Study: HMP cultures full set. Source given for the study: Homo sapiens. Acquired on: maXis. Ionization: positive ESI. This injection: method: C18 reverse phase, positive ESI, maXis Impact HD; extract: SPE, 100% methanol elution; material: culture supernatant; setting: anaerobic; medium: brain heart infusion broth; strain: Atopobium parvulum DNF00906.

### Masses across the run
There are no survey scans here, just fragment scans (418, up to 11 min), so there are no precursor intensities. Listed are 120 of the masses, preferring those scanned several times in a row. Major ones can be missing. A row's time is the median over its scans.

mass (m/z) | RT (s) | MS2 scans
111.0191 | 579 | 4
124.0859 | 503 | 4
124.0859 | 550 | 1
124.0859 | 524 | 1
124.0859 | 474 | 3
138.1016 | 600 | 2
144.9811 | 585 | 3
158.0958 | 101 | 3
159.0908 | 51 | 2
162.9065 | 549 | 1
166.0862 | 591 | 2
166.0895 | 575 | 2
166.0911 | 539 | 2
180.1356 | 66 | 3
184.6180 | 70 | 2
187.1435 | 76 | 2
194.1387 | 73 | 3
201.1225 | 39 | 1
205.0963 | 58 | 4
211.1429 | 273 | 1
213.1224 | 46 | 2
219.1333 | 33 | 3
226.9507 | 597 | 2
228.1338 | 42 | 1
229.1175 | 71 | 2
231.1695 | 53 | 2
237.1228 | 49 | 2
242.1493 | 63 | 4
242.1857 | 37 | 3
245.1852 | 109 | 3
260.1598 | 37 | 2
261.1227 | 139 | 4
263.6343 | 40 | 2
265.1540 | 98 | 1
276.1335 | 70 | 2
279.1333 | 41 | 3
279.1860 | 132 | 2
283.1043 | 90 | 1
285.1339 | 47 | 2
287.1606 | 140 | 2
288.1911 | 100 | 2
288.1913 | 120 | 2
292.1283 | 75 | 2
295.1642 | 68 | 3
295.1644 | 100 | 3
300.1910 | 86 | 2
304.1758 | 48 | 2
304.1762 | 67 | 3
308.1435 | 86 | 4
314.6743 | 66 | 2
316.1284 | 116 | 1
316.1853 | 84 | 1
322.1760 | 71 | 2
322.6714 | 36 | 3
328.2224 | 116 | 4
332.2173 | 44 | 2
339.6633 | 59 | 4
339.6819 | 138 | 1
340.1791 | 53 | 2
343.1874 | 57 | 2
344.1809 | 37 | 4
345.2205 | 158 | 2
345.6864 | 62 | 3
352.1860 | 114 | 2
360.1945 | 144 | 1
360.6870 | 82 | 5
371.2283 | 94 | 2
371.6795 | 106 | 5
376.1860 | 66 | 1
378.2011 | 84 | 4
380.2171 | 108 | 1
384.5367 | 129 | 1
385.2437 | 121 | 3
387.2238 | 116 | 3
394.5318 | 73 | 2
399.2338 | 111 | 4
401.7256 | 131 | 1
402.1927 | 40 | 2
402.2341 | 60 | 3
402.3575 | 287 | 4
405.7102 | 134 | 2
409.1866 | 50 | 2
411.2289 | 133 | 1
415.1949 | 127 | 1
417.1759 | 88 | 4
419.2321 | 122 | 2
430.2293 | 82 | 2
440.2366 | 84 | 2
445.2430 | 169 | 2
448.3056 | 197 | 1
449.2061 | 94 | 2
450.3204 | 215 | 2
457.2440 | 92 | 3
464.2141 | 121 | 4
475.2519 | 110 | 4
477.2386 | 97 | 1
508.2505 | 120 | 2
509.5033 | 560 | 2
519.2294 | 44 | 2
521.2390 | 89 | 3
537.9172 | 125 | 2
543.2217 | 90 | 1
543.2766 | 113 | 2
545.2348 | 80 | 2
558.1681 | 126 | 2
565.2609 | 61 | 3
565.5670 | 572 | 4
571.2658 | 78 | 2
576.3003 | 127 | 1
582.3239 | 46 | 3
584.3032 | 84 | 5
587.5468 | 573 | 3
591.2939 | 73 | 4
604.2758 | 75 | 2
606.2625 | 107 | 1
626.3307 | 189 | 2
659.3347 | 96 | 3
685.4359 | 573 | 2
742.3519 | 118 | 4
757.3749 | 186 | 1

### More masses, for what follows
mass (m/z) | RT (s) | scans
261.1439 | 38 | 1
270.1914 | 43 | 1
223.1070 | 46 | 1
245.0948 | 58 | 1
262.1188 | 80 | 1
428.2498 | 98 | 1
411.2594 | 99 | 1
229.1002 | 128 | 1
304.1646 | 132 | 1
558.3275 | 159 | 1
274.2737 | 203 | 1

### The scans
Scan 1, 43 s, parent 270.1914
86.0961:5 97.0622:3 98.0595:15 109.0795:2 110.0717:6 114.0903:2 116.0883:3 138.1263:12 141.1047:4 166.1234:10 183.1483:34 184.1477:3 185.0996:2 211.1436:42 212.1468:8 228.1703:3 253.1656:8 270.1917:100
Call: [M+H]+ of C12H23N5O2; a weak lead is cyclo(L-Leu-Arg), CC(C)CC1NC(=O)C(CCCNC(=N)N)NC1=O or something close to it. Confidence 0.51. Likely class: Carboxylic acids and derivatives.
Ranked candidates for C12H23N5O2 [M+H]+: cyclo(L-Leu-Arg), CC(C)CC1NC(=O)C(CCCNC(=N)N)NC1=O 44%; CCC(C)C1NC(=O)C(CCCNC(=N)N)NC1=O (in silico) 7%; other 49%
Peak formulas, by exact mass: 86.0961: C5H12N+; 98.0595: C5H8NO+; 110.0717: C5H8N3+; 114.0903: C6H12NO+; 138.1263: C9H16N+; 166.1234: C10H16NO+; 183.1483: C10H19N2O+; 211.1436: C11H19N2O2+; 228.1703: C11H22N3O2+; 253.1656: C12H21N4O2+; 270.1917: precursor

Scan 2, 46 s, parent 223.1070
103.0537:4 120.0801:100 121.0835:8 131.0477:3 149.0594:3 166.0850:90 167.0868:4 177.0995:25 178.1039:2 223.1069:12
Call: Neutral formula C11H14N2O3 ([M+H]+); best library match Glycyl-L-phenylalanine, SMILES NCC(=O)NC(Cc1ccccc1)C(=O)O.
Peak formulas, by exact mass: 103.0537: C8H7+; 131.0477: C9H7O+; 149.0594: C9H9O2+ (*C(Cc1ccccc1)C(=O)O); 166.0850: C9H12NO2+ (*NC(Cc1ccccc1)C(=O)O); 223.1069: precursor

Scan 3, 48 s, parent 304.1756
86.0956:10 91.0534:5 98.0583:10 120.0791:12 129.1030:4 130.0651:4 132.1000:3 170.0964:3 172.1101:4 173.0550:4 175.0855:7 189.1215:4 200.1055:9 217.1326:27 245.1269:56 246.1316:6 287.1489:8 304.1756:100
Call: [M+H]+ of C15H21N5O2; probably N=C(N)NCCCC1NC(=O)C(Cc2ccccc2)NC1=O or a near isomer. Confidence 0.77. Likely class: Carboxylic acids and derivatives.
Peak formulas, by exact mass: 86.0956: C5H12N+; 91.0534: C7H7+; 129.1030: C6H13N2O+; 130.0651: C9H8N+; 170.0964: C12H12N+; 175.0855: C10H11N2O+; 200.1055: C13H14NO+; 217.1326: C13H17N2O+; 245.1269: C14H17N2O2+; 287.1489: C15H19N4O2+; 304.1756: precursor

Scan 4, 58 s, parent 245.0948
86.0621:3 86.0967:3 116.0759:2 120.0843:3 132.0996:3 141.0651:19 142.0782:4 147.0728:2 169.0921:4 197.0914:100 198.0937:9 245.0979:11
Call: [M+H]+ of C10H16N2O3S; a weak lead is CSCCC1NC(=O)C2CC(O)CN2C1=O or something close to it. Confidence 0.59.
Peak formulas, by exact mass: 141.0651: C6H9N2O2+; 197.0914: C9H13N2O3+

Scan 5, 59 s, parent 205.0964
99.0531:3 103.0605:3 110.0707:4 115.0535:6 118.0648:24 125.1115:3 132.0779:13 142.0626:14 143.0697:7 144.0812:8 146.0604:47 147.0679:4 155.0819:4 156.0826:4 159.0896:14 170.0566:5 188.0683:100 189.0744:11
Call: Neutral formula C11H12N2O2 ([M+H]+); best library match Tryptophan, SMILES NC(Cc1c[nH]c2ccccc12)C(=O)O. Regioisomers cannot be ruled out by MS2.
Peak formulas, by exact mass: 115.0535: C9H7+; 118.0648: C8H8N+ (*c1c[nH]c2ccccc12); 144.0812: C10H10N+; 146.0604: C9H8NO+

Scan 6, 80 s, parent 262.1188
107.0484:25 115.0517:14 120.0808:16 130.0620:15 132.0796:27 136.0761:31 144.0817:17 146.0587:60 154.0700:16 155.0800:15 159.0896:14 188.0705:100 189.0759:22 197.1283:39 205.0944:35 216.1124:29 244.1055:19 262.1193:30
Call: [M+H]+ of C13H15N3O3; a weak lead is Glycyl-tryptophan, NCC(=O)NC(Cc1c[nH]c2ccccc12)C(=O)O or something close to it. Confidence 0.64. Likely class: Carboxylic acids and derivatives.
Peak formulas, by exact mass: 107.0484: C7H7O+; 132.0796: C9H10N+; 136.0761: C8H10NO+; 146.0587: C9H8NO+; 155.0800: C7H11N2O2+; 188.0705: C11H10NO2+; 216.1124: C12H14N3O+; 244.1055: C13H14N3O2+; 262.1193: precursor

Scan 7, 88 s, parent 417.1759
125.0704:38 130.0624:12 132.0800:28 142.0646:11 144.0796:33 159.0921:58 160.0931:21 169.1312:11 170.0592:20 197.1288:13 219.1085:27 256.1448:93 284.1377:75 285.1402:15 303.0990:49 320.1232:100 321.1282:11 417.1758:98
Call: [M+H]+ of C20H24N4O6; probably O=C(O)CC(NC(=O)C(Cc1c[nH]c2ccccc12)NC(=O)C1CCCN1)C(=O)O or a near isomer. Confidence 0.76.
Peak formulas, by exact mass: 125.0704: C6H9N2O+; 132.0800: C9H10N+; 142.0646: C10H8N+; 144.0796: C10H10N+; 159.0921: C10H11N2+; 170.0592: C11H8NO+; 197.1288: C10H17N2O2+; 219.1085: C7H15N4O4+; 256.1448: C15H18N3O+; 284.1377: C16H18N3O2+; 320.1232: C15H18N3O5+; 417.1758: precursor

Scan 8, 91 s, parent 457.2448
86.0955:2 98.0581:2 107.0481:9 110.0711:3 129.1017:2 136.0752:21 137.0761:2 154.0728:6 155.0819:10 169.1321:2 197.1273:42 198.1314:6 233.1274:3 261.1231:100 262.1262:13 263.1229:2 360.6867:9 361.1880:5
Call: [M+H]+ of C24H32N4O5; a weak lead is Mabetailiamide, CC(C)C1NC(=O)C2CCCN2C(=O)C(Cc2ccc(O)cc2)NC(=O)C2CCCN2C1=O or something close to it. Confidence 0.59. Likely class: Carboxylic acids and derivatives.
Peak formulas, by exact mass: 107.0481: C7H7O+; 136.0752: C8H10NO+; 155.0819: C7H11N2O2+; 197.1273: C10H17N2O2+; 261.1231: C14H17N2O3+

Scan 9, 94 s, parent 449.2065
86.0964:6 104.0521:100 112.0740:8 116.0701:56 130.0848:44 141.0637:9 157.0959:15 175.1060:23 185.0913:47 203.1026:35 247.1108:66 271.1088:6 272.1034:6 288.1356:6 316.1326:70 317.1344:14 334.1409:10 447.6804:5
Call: [M+H]+ of C18H32N4O7S; probably CSCCC(NC(=O)C(NC(=O)C(N)C(C)O)C(C)O)C(=O)N1CCCC1C(=O)O or a near isomer. Confidence 0.77. Likely class: Carboxylic acids and derivatives.
Peak formulas, by exact mass: 86.0964: C5H12N+; 104.0521: C4H10NS+; 116.0701: C5H10NO2+; 157.0959: C7H13N2O2+; 175.1060: C7H15N2O3+; 185.0913: C8H13N2O3+; 203.1026: C8H15N2O4+; 247.1108: C10H19N2O3S+; 316.1326: C13H22N3O4S+

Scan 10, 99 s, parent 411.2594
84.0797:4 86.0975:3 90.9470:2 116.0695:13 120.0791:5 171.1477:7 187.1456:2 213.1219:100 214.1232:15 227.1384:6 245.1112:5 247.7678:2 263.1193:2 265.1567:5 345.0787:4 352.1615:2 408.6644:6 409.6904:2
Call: [M+H]+ of C20H34N4O5; probably CC(C)C(N)C(=O)NC(C(=O)N1CCCC1C(=O)N1CCCC1C(=O)O)C(C)C or a near isomer. Confidence 0.73.
Peak formulas, by exact mass: 116.0695: C5H10NO2+; 171.1477: C9H19N2O+; 213.1219: C10H17N2O3+; 227.1384: C11H19N2O3+; 245.1112: C10H17N2O5+

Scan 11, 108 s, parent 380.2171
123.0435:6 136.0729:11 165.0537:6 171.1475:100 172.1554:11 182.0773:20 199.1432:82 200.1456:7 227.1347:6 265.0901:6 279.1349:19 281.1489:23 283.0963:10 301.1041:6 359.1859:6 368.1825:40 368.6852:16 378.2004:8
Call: [M+H]+ of C19H29N3O5; a weak lead is Val-Val-Tyr, CC(C)C(N)C(=O)NC(C(=O)NC(Cc1ccc(O)cc1)C(=O)O)C(C)C or something close to it. Confidence 0.60. Likely class: Polypeptides.
Peak formulas, by exact mass: 123.0435: C7H7O2+; 165.0537: C9H9O3+; 171.1475: C9H19N2O+; 182.0773: C4H12N3O5+; 199.1432: C10H19N2O2+; 279.1349: C14H19N2O4+; 281.1489: C14H21N2O4+

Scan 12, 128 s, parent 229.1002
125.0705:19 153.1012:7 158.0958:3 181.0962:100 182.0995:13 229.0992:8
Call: [M+H]+ of C10H16N2O2S; a weak lead is cyclo(methionylpropyl), CSCCC1NC(=O)C2CCCN2C1=O or something close to it. Confidence 0.60.
Peak formulas, by exact mass: 125.0705: C6H9N2O+; 153.1012: C8H13N2O+; 181.0962: C9H13N2O2+; 229.0992: precursor

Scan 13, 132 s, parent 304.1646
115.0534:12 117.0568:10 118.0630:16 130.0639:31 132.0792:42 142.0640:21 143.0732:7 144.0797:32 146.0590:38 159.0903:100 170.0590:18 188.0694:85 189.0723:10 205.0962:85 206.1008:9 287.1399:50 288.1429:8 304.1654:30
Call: [M+H]+ of C16H21N3O3; a weak lead is tryptophylvaline, CC(C)C(NC(=O)C(N)Cc1c[nH]c2ccccc12)C(=O)O or something close to it. Confidence 0.56. Likely class: Carboxylic acids and derivatives.
Peak formulas, by exact mass: 115.0534: C9H7+; 117.0568: C8H7N+•; 130.0639: C9H8N+; 132.0792: C9H10N+; 142.0640: C10H8N+; 144.0797: C10H10N+; 146.0590: C9H8NO+; 159.0903: C10H11N2+; 170.0590: C11H8NO+; 188.0694: C11H10NO2+; 205.0962: C11H13N2O2+; 287.1399: C16H19N2O3+; 304.1654: precursor

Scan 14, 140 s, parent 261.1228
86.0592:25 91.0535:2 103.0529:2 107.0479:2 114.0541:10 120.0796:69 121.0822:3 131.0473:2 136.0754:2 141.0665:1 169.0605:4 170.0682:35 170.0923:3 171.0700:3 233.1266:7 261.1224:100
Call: Tentative: cyclo(Phe-4-Hyp) (C14H16N2O3, [M+H]+), O=C1NC(Cc2ccccc2)C(=O)N2CC(O)CC12, or a close isomer. Compound class: Carboxylic acids and derivatives.
Peak formulas, by exact mass: 103.0529: C8H7+; 114.0541: C5H8NO2+; 170.0682: C7H10N2O3+•; 233.1266: C13H17N2O2+; 261.1224: precursor

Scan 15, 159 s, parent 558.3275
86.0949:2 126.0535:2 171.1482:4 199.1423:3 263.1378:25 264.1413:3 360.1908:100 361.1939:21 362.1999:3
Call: [M+H]+ of C29H43N5O6; probably CC(C)C(N)C(=O)NC(C(=O)N1CCCC1C(=O)N1CCCC1C(=O)NC(Cc1ccccc1)C(=O)O)C(C)C or a near isomer. Confidence 0.78. Likely class: Polypeptides.
Peak formulas, by exact mass: 171.1482: C9H19N2O+; 263.1378: C14H19N2O3+; 360.1908: C19H26N3O4+

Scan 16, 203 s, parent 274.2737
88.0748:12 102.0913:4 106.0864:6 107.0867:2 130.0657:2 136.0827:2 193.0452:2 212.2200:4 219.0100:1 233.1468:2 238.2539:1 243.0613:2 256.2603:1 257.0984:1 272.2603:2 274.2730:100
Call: [M+H]+ of C16H35NO2; a weak lead is Lauryldiethanolamine, CCCCCCCCCCCCN(CCO)CCO or something close to it. Confidence 0.60.
Peak formulas, by exact mass: 88.0748: C4H10NO+; 102.0913: C5H12NO+; 106.0864: C4H12NO2+; 238.2539: C16H32N+; 274.2730: precursor

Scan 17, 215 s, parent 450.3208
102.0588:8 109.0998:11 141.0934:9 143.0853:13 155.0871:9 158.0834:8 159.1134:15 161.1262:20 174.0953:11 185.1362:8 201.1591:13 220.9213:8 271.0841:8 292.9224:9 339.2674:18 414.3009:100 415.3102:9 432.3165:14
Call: [M+H]+ of C26H43NO5; probably glycodeoxycholic acid, CC(CCC(=O)NCC(=O)O)C1CCC2C3CCC4CC(O)CCC4(C)C3CC(O)C12C or a near isomer. Confidence 0.78. Likely class: Steroids and steroid derivatives.
Ranked candidates for C26H43NO5 [M+H]+: glycodeoxycholic acid, CC(CCC(=O)NCC(=O)O)C1CCC2C3CCC4CC(O)CCC4(C)C3CC(O)C12C 35%; other 65%
Peak formulas, by exact mass: 109.0998: C8H13+; 143.0853: C11H11+; 339.2674: C24H35O+; 414.3009: C26H40NO3+

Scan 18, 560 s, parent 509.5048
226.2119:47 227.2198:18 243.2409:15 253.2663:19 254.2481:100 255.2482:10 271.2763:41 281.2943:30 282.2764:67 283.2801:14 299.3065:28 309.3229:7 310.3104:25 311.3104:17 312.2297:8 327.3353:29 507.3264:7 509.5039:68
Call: [M+H]+ of C32H64N2O2; a weak lead is N-[2-(tetradecanoylamino)ethyl]hexadecanamide, CCCCCCCCCCCCCCCC(=O)NCCNC(=O)CCCCCCCCCCCCC or something close to it. A better scan would help confirm this. Confidence 0.67.
Peak formulas, by exact mass: 243.2409: C14H31N2O+; 254.2481: C16H32NO+; 281.2943: C18H37N2+; 282.2764: C18H36NO+; 299.3065: C18H39N2O+; 310.3104: C20H40NO+; 327.3353: C20H43N2O+; 509.5039: precursor

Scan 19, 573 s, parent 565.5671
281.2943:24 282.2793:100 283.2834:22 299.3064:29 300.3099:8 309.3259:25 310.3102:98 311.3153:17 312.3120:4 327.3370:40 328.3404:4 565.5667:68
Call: [M+H]+ of C36H72N2O2; probably N-[2-(hexadecanoylamino)ethyl]octadecanamide, CCCCCCCCCCCCCCCCCC(=O)NCCNC(=O)CCCCCCCCCCCCCCC or a near isomer. Confidence 0.73.
Peak formulas, by exact mass: 281.2943: C18H37N2+; 282.2793: C18H36NO+; 299.3064: C18H39N2O+; 309.3259: C20H41N2+; 310.3102: C20H40NO+; 327.3370: C20H43N2O+; 565.5667: precursor

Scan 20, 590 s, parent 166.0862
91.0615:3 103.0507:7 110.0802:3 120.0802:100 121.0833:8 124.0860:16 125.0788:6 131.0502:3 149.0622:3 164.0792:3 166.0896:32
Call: [M+H]+ of C9H11NO2, probably Phenylalanine, NC(Cc1ccccc1)C(=O)O. A better scan would help confirm this. Confidence 0.73.
Ranked candidates for C9H11NO2 [M+H]+: Phenylalanine, NC(Cc1ccccc1)C(=O)O 73%; other 27%

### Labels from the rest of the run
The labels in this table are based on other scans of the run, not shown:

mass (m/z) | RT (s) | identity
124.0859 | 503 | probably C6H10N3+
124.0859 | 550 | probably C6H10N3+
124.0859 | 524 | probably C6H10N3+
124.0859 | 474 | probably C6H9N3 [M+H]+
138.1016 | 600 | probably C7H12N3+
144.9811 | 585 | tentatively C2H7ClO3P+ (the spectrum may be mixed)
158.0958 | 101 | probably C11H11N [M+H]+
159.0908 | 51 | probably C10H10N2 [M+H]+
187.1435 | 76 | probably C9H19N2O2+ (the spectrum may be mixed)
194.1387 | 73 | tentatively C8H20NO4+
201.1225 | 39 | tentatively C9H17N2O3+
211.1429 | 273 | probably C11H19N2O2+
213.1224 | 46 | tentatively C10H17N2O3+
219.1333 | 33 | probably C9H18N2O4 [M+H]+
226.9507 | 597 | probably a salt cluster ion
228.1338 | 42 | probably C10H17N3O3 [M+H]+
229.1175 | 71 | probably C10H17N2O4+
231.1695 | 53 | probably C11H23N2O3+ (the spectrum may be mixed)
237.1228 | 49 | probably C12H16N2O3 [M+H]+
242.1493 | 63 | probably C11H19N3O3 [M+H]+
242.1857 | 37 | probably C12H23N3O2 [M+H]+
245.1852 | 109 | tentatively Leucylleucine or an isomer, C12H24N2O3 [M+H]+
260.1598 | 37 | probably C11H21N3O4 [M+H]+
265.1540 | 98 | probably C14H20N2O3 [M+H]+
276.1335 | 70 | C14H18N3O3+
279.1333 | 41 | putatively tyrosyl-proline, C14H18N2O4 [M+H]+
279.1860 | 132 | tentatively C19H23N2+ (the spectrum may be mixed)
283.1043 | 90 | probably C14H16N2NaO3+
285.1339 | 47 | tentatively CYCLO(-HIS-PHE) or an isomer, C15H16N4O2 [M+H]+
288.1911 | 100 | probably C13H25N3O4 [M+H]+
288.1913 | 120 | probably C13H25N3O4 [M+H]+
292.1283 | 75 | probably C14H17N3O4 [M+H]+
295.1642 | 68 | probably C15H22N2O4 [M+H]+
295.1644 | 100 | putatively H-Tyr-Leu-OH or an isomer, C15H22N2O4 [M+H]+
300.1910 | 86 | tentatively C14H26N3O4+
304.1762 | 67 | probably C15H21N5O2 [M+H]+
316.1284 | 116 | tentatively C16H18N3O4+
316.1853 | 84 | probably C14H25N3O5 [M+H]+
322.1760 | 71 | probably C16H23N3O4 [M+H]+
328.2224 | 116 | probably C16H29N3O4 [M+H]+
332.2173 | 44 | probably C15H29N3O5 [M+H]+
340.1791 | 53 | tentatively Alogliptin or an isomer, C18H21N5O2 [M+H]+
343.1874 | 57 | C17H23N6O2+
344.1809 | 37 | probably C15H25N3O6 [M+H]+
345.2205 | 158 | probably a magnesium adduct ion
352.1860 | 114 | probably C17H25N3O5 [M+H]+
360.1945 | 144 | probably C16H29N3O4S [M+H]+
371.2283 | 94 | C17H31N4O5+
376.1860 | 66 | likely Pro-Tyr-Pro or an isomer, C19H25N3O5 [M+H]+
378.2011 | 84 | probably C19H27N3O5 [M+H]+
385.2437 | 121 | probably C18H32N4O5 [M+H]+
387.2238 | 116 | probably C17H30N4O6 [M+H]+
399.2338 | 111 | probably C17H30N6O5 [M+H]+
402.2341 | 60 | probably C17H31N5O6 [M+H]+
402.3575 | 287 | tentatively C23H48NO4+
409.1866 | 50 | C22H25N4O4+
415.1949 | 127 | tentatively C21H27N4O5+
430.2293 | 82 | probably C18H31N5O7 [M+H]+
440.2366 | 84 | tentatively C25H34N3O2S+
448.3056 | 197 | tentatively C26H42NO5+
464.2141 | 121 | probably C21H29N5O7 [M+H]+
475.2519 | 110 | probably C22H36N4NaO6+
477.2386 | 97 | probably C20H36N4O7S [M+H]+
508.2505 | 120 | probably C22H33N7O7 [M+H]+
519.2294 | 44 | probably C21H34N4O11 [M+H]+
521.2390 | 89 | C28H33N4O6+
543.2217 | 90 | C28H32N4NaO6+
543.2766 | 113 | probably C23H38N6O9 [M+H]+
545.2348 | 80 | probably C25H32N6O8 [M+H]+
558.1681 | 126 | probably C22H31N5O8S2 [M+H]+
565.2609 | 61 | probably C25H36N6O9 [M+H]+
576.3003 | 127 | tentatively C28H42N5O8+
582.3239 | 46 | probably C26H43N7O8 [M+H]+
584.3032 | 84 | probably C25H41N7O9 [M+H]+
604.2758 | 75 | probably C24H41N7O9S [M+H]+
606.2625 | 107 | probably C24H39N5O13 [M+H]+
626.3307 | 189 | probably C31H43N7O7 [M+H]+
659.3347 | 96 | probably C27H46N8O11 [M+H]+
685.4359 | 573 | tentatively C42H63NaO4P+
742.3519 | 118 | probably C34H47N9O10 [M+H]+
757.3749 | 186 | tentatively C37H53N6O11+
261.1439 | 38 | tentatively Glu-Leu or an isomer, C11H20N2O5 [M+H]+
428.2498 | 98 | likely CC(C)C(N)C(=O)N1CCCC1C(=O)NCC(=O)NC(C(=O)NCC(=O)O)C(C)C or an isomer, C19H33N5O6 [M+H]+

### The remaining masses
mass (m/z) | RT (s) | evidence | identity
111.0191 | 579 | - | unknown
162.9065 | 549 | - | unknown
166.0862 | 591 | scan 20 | likely Phenylalanine, C9H11NO2 [M+H]+
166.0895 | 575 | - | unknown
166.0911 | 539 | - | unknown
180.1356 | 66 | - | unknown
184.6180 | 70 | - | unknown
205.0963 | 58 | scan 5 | putatively Tryptophan, C11H12N2O2 [M+H]+
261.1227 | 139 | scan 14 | tentatively cyclo(Phe-4-Hyp) or an isomer, C14H16N2O3 [M+H]+
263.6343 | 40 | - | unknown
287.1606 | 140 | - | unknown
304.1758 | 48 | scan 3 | likely N=C(N)NCCCC1NC(=O)C(Cc2ccccc2)NC1=O or an isomer, C15H21N5O2 [M+H]+
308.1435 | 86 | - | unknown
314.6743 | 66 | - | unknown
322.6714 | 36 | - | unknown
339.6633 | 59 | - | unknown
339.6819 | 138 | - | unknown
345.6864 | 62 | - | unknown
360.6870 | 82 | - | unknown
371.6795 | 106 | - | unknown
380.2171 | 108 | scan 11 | tentatively Val-Val-Tyr or an isomer, C19H29N3O5 [M+H]+
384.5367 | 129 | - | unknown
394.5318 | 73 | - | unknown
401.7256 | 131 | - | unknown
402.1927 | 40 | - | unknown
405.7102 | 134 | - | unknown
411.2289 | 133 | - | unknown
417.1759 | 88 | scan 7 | likely O=C(O)CC(NC(=O)C(Cc1c[nH]c2ccccc12)NC(=O)C1CCCN1)C(=O)O or an isomer, C20H24N4O6 [M+H]+
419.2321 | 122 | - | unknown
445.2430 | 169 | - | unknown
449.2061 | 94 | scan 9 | likely CSCCC(NC(=O)C(NC(=O)C(N)C(C)O)C(C)O)C(=O)N1CCCC1C(=O)O or an isomer, C18H32N4O7S [M+H]+
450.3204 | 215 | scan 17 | likely glycodeoxycholic acid or an isomer, C26H43NO5 [M+H]+
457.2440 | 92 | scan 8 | tentatively Mabetailiamide or an isomer, C24H32N4O5 [M+H]+
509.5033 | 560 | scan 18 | tentatively N-[2-(tetradecanoylamino)ethyl]hexadecanamide or an isomer, C32H64N2O2 [M+H]+, usually a lab contaminant
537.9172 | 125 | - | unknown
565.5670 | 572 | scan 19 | likely N-[2-(hexadecanoylamino)ethyl]octadecanamide or an isomer, C36H72N2O2 [M+H]+, usually a lab contaminant
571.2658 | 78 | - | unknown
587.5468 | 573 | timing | probably [M+Na]+ of the molecule that gives 565.5670 (likely N-[2-(hexadecanoylamino)ethyl]octadecanamide or an isomer), usually a lab contaminant
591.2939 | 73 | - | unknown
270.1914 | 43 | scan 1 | tentatively cyclo(L-Leu-Arg) or an isomer, C12H23N5O2 [M+H]+
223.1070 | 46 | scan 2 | putatively Glycyl-L-phenylalanine, C11H14N2O3 [M+H]+
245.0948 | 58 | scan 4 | tentatively CSCCC1NC(=O)C2CC(O)CN2C1=O or an isomer, C10H16N2O3S [M+H]+
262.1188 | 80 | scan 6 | tentatively Glycyl-tryptophan or an isomer, C13H15N3O3 [M+H]+
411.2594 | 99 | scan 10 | likely CC(C)C(N)C(=O)NC(C(=O)N1CCCC1C(=O)N1CCCC1C(=O)O)C(C)C or an isomer, C20H34N4O5 [M+H]+
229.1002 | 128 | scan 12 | tentatively cyclo(methionylpropyl) or an isomer, C10H16N2O2S [M+H]+
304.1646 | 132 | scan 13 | tentatively tryptophylvaline or an isomer, C16H21N3O3 [M+H]+
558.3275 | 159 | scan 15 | likely CC(C)C(N)C(=O)NC(C(=O)N1CCCC1C(=O)N1CCCC1C(=O)NC(Cc1ccccc1)C(=O)O)C(C)C or an isomer, C29H43N5O6 [M+H]+
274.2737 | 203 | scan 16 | tentatively Lauryldiethanolamine or an isomer, C16H35NO2 [M+H]+, usually a lab contaminant

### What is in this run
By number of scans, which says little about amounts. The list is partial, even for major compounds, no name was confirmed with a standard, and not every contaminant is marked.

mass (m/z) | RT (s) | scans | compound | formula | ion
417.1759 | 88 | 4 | likely O=C(O)CC(NC(=O)C(Cc1c[nH]c2ccccc12)NC(=O)C1CCCN1)C(=O)O or an isomer | C20H24N4O6 | [M+H]+
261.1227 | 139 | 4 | tentatively cyclo(Phe-4-Hyp) or an isomer | C14H16N2O3 | [M+H]+
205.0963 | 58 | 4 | putatively Tryptophan | C11H12N2O2 | [M+H]+
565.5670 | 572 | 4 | likely N-[2-(hexadecanoylamino)ethyl]octadecanamide or an isomer, usually a lab contaminant | C36H72N2O2 | [M+H]+
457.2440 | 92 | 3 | tentatively Mabetailiamide or an isomer | C24H32N4O5 | [M+H]+
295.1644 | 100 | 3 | putatively H-Tyr-Leu-OH or an isomer | C15H22N2O4 | [M+H]+
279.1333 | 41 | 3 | putatively tyrosyl-proline | C14H18N2O4 | [M+H]+
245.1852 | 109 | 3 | tentatively Leucylleucine or an isomer | C12H24N2O3 | [M+H]+
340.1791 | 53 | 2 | tentatively Alogliptin or an isomer | C18H21N5O2 | [M+H]+
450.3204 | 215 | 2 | likely glycodeoxycholic acid or an isomer | C26H43NO5 | [M+H]+
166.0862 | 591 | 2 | likely Phenylalanine | C9H11NO2 | [M+H]+
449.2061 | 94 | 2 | likely CSCCC(NC(=O)C(NC(=O)C(N)C(C)O)C(C)O)C(=O)N1CCCC1C(=O)O or an isomer | C18H32N4O7S | [M+H]+
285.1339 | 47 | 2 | tentatively CYCLO(-HIS-PHE) or an isomer | C15H16N4O2 | [M+H]+
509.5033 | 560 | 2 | tentatively N-[2-(tetradecanoylamino)ethyl]hexadecanamide or an isomer, usually a lab contaminant | C32H64N2O2 | [M+H]+
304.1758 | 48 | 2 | likely N=C(N)NCCCC1NC(=O)C(Cc2ccccc2)NC1=O or an isomer | C15H21N5O2 | [M+H]+
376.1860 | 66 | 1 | likely Pro-Tyr-Pro or an isomer | C19H25N3O5 | [M+H]+
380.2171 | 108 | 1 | tentatively Val-Val-Tyr or an isomer | C19H29N3O5 | [M+H]+
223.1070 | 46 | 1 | putatively Glycyl-L-phenylalanine | C11H14N2O3 | [M+H]+
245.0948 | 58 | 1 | tentatively CSCCC1NC(=O)C2CC(O)CN2C1=O or an isomer | C10H16N2O3S | [M+H]+
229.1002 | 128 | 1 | tentatively cyclo(methionylpropyl) or an isomer | C10H16N2O2S | [M+H]+
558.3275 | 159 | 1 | likely CC(C)C(N)C(=O)NC(C(=O)N1CCCC1C(=O)N1CCCC1C(=O)NC(Cc1ccccc1)C(=O)O)C(C)C or an isomer | C29H43N5O6 | [M+H]+
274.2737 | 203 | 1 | tentatively Lauryldiethanolamine or an isomer, usually a lab contaminant | C16H35NO2 | [M+H]+
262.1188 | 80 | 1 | tentatively Glycyl-tryptophan or an isomer | C13H15N3O3 | [M+H]+
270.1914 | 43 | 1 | tentatively cyclo(L-Leu-Arg) or an isomer | C12H23N5O2 | [M+H]+
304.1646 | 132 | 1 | tentatively tryptophylvaline or an isomer | C16H21N3O3 | [M+H]+
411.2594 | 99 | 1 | likely CC(C)C(N)C(=O)NC(C(=O)N1CCCC1C(=O)N1CCCC1C(=O)O)C(C)C or an isomer | C20H34N4O5 | [M+H]+
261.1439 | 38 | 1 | tentatively Glu-Leu or an isomer | C11H20N2O5 | [M+H]+
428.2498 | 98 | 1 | likely CC(C)C(N)C(=O)N1CCCC1C(=O)NCC(=O)NC(C(=O)NCC(=O)O)C(C)C or an isomer | C19H33N5O6 | [M+H]+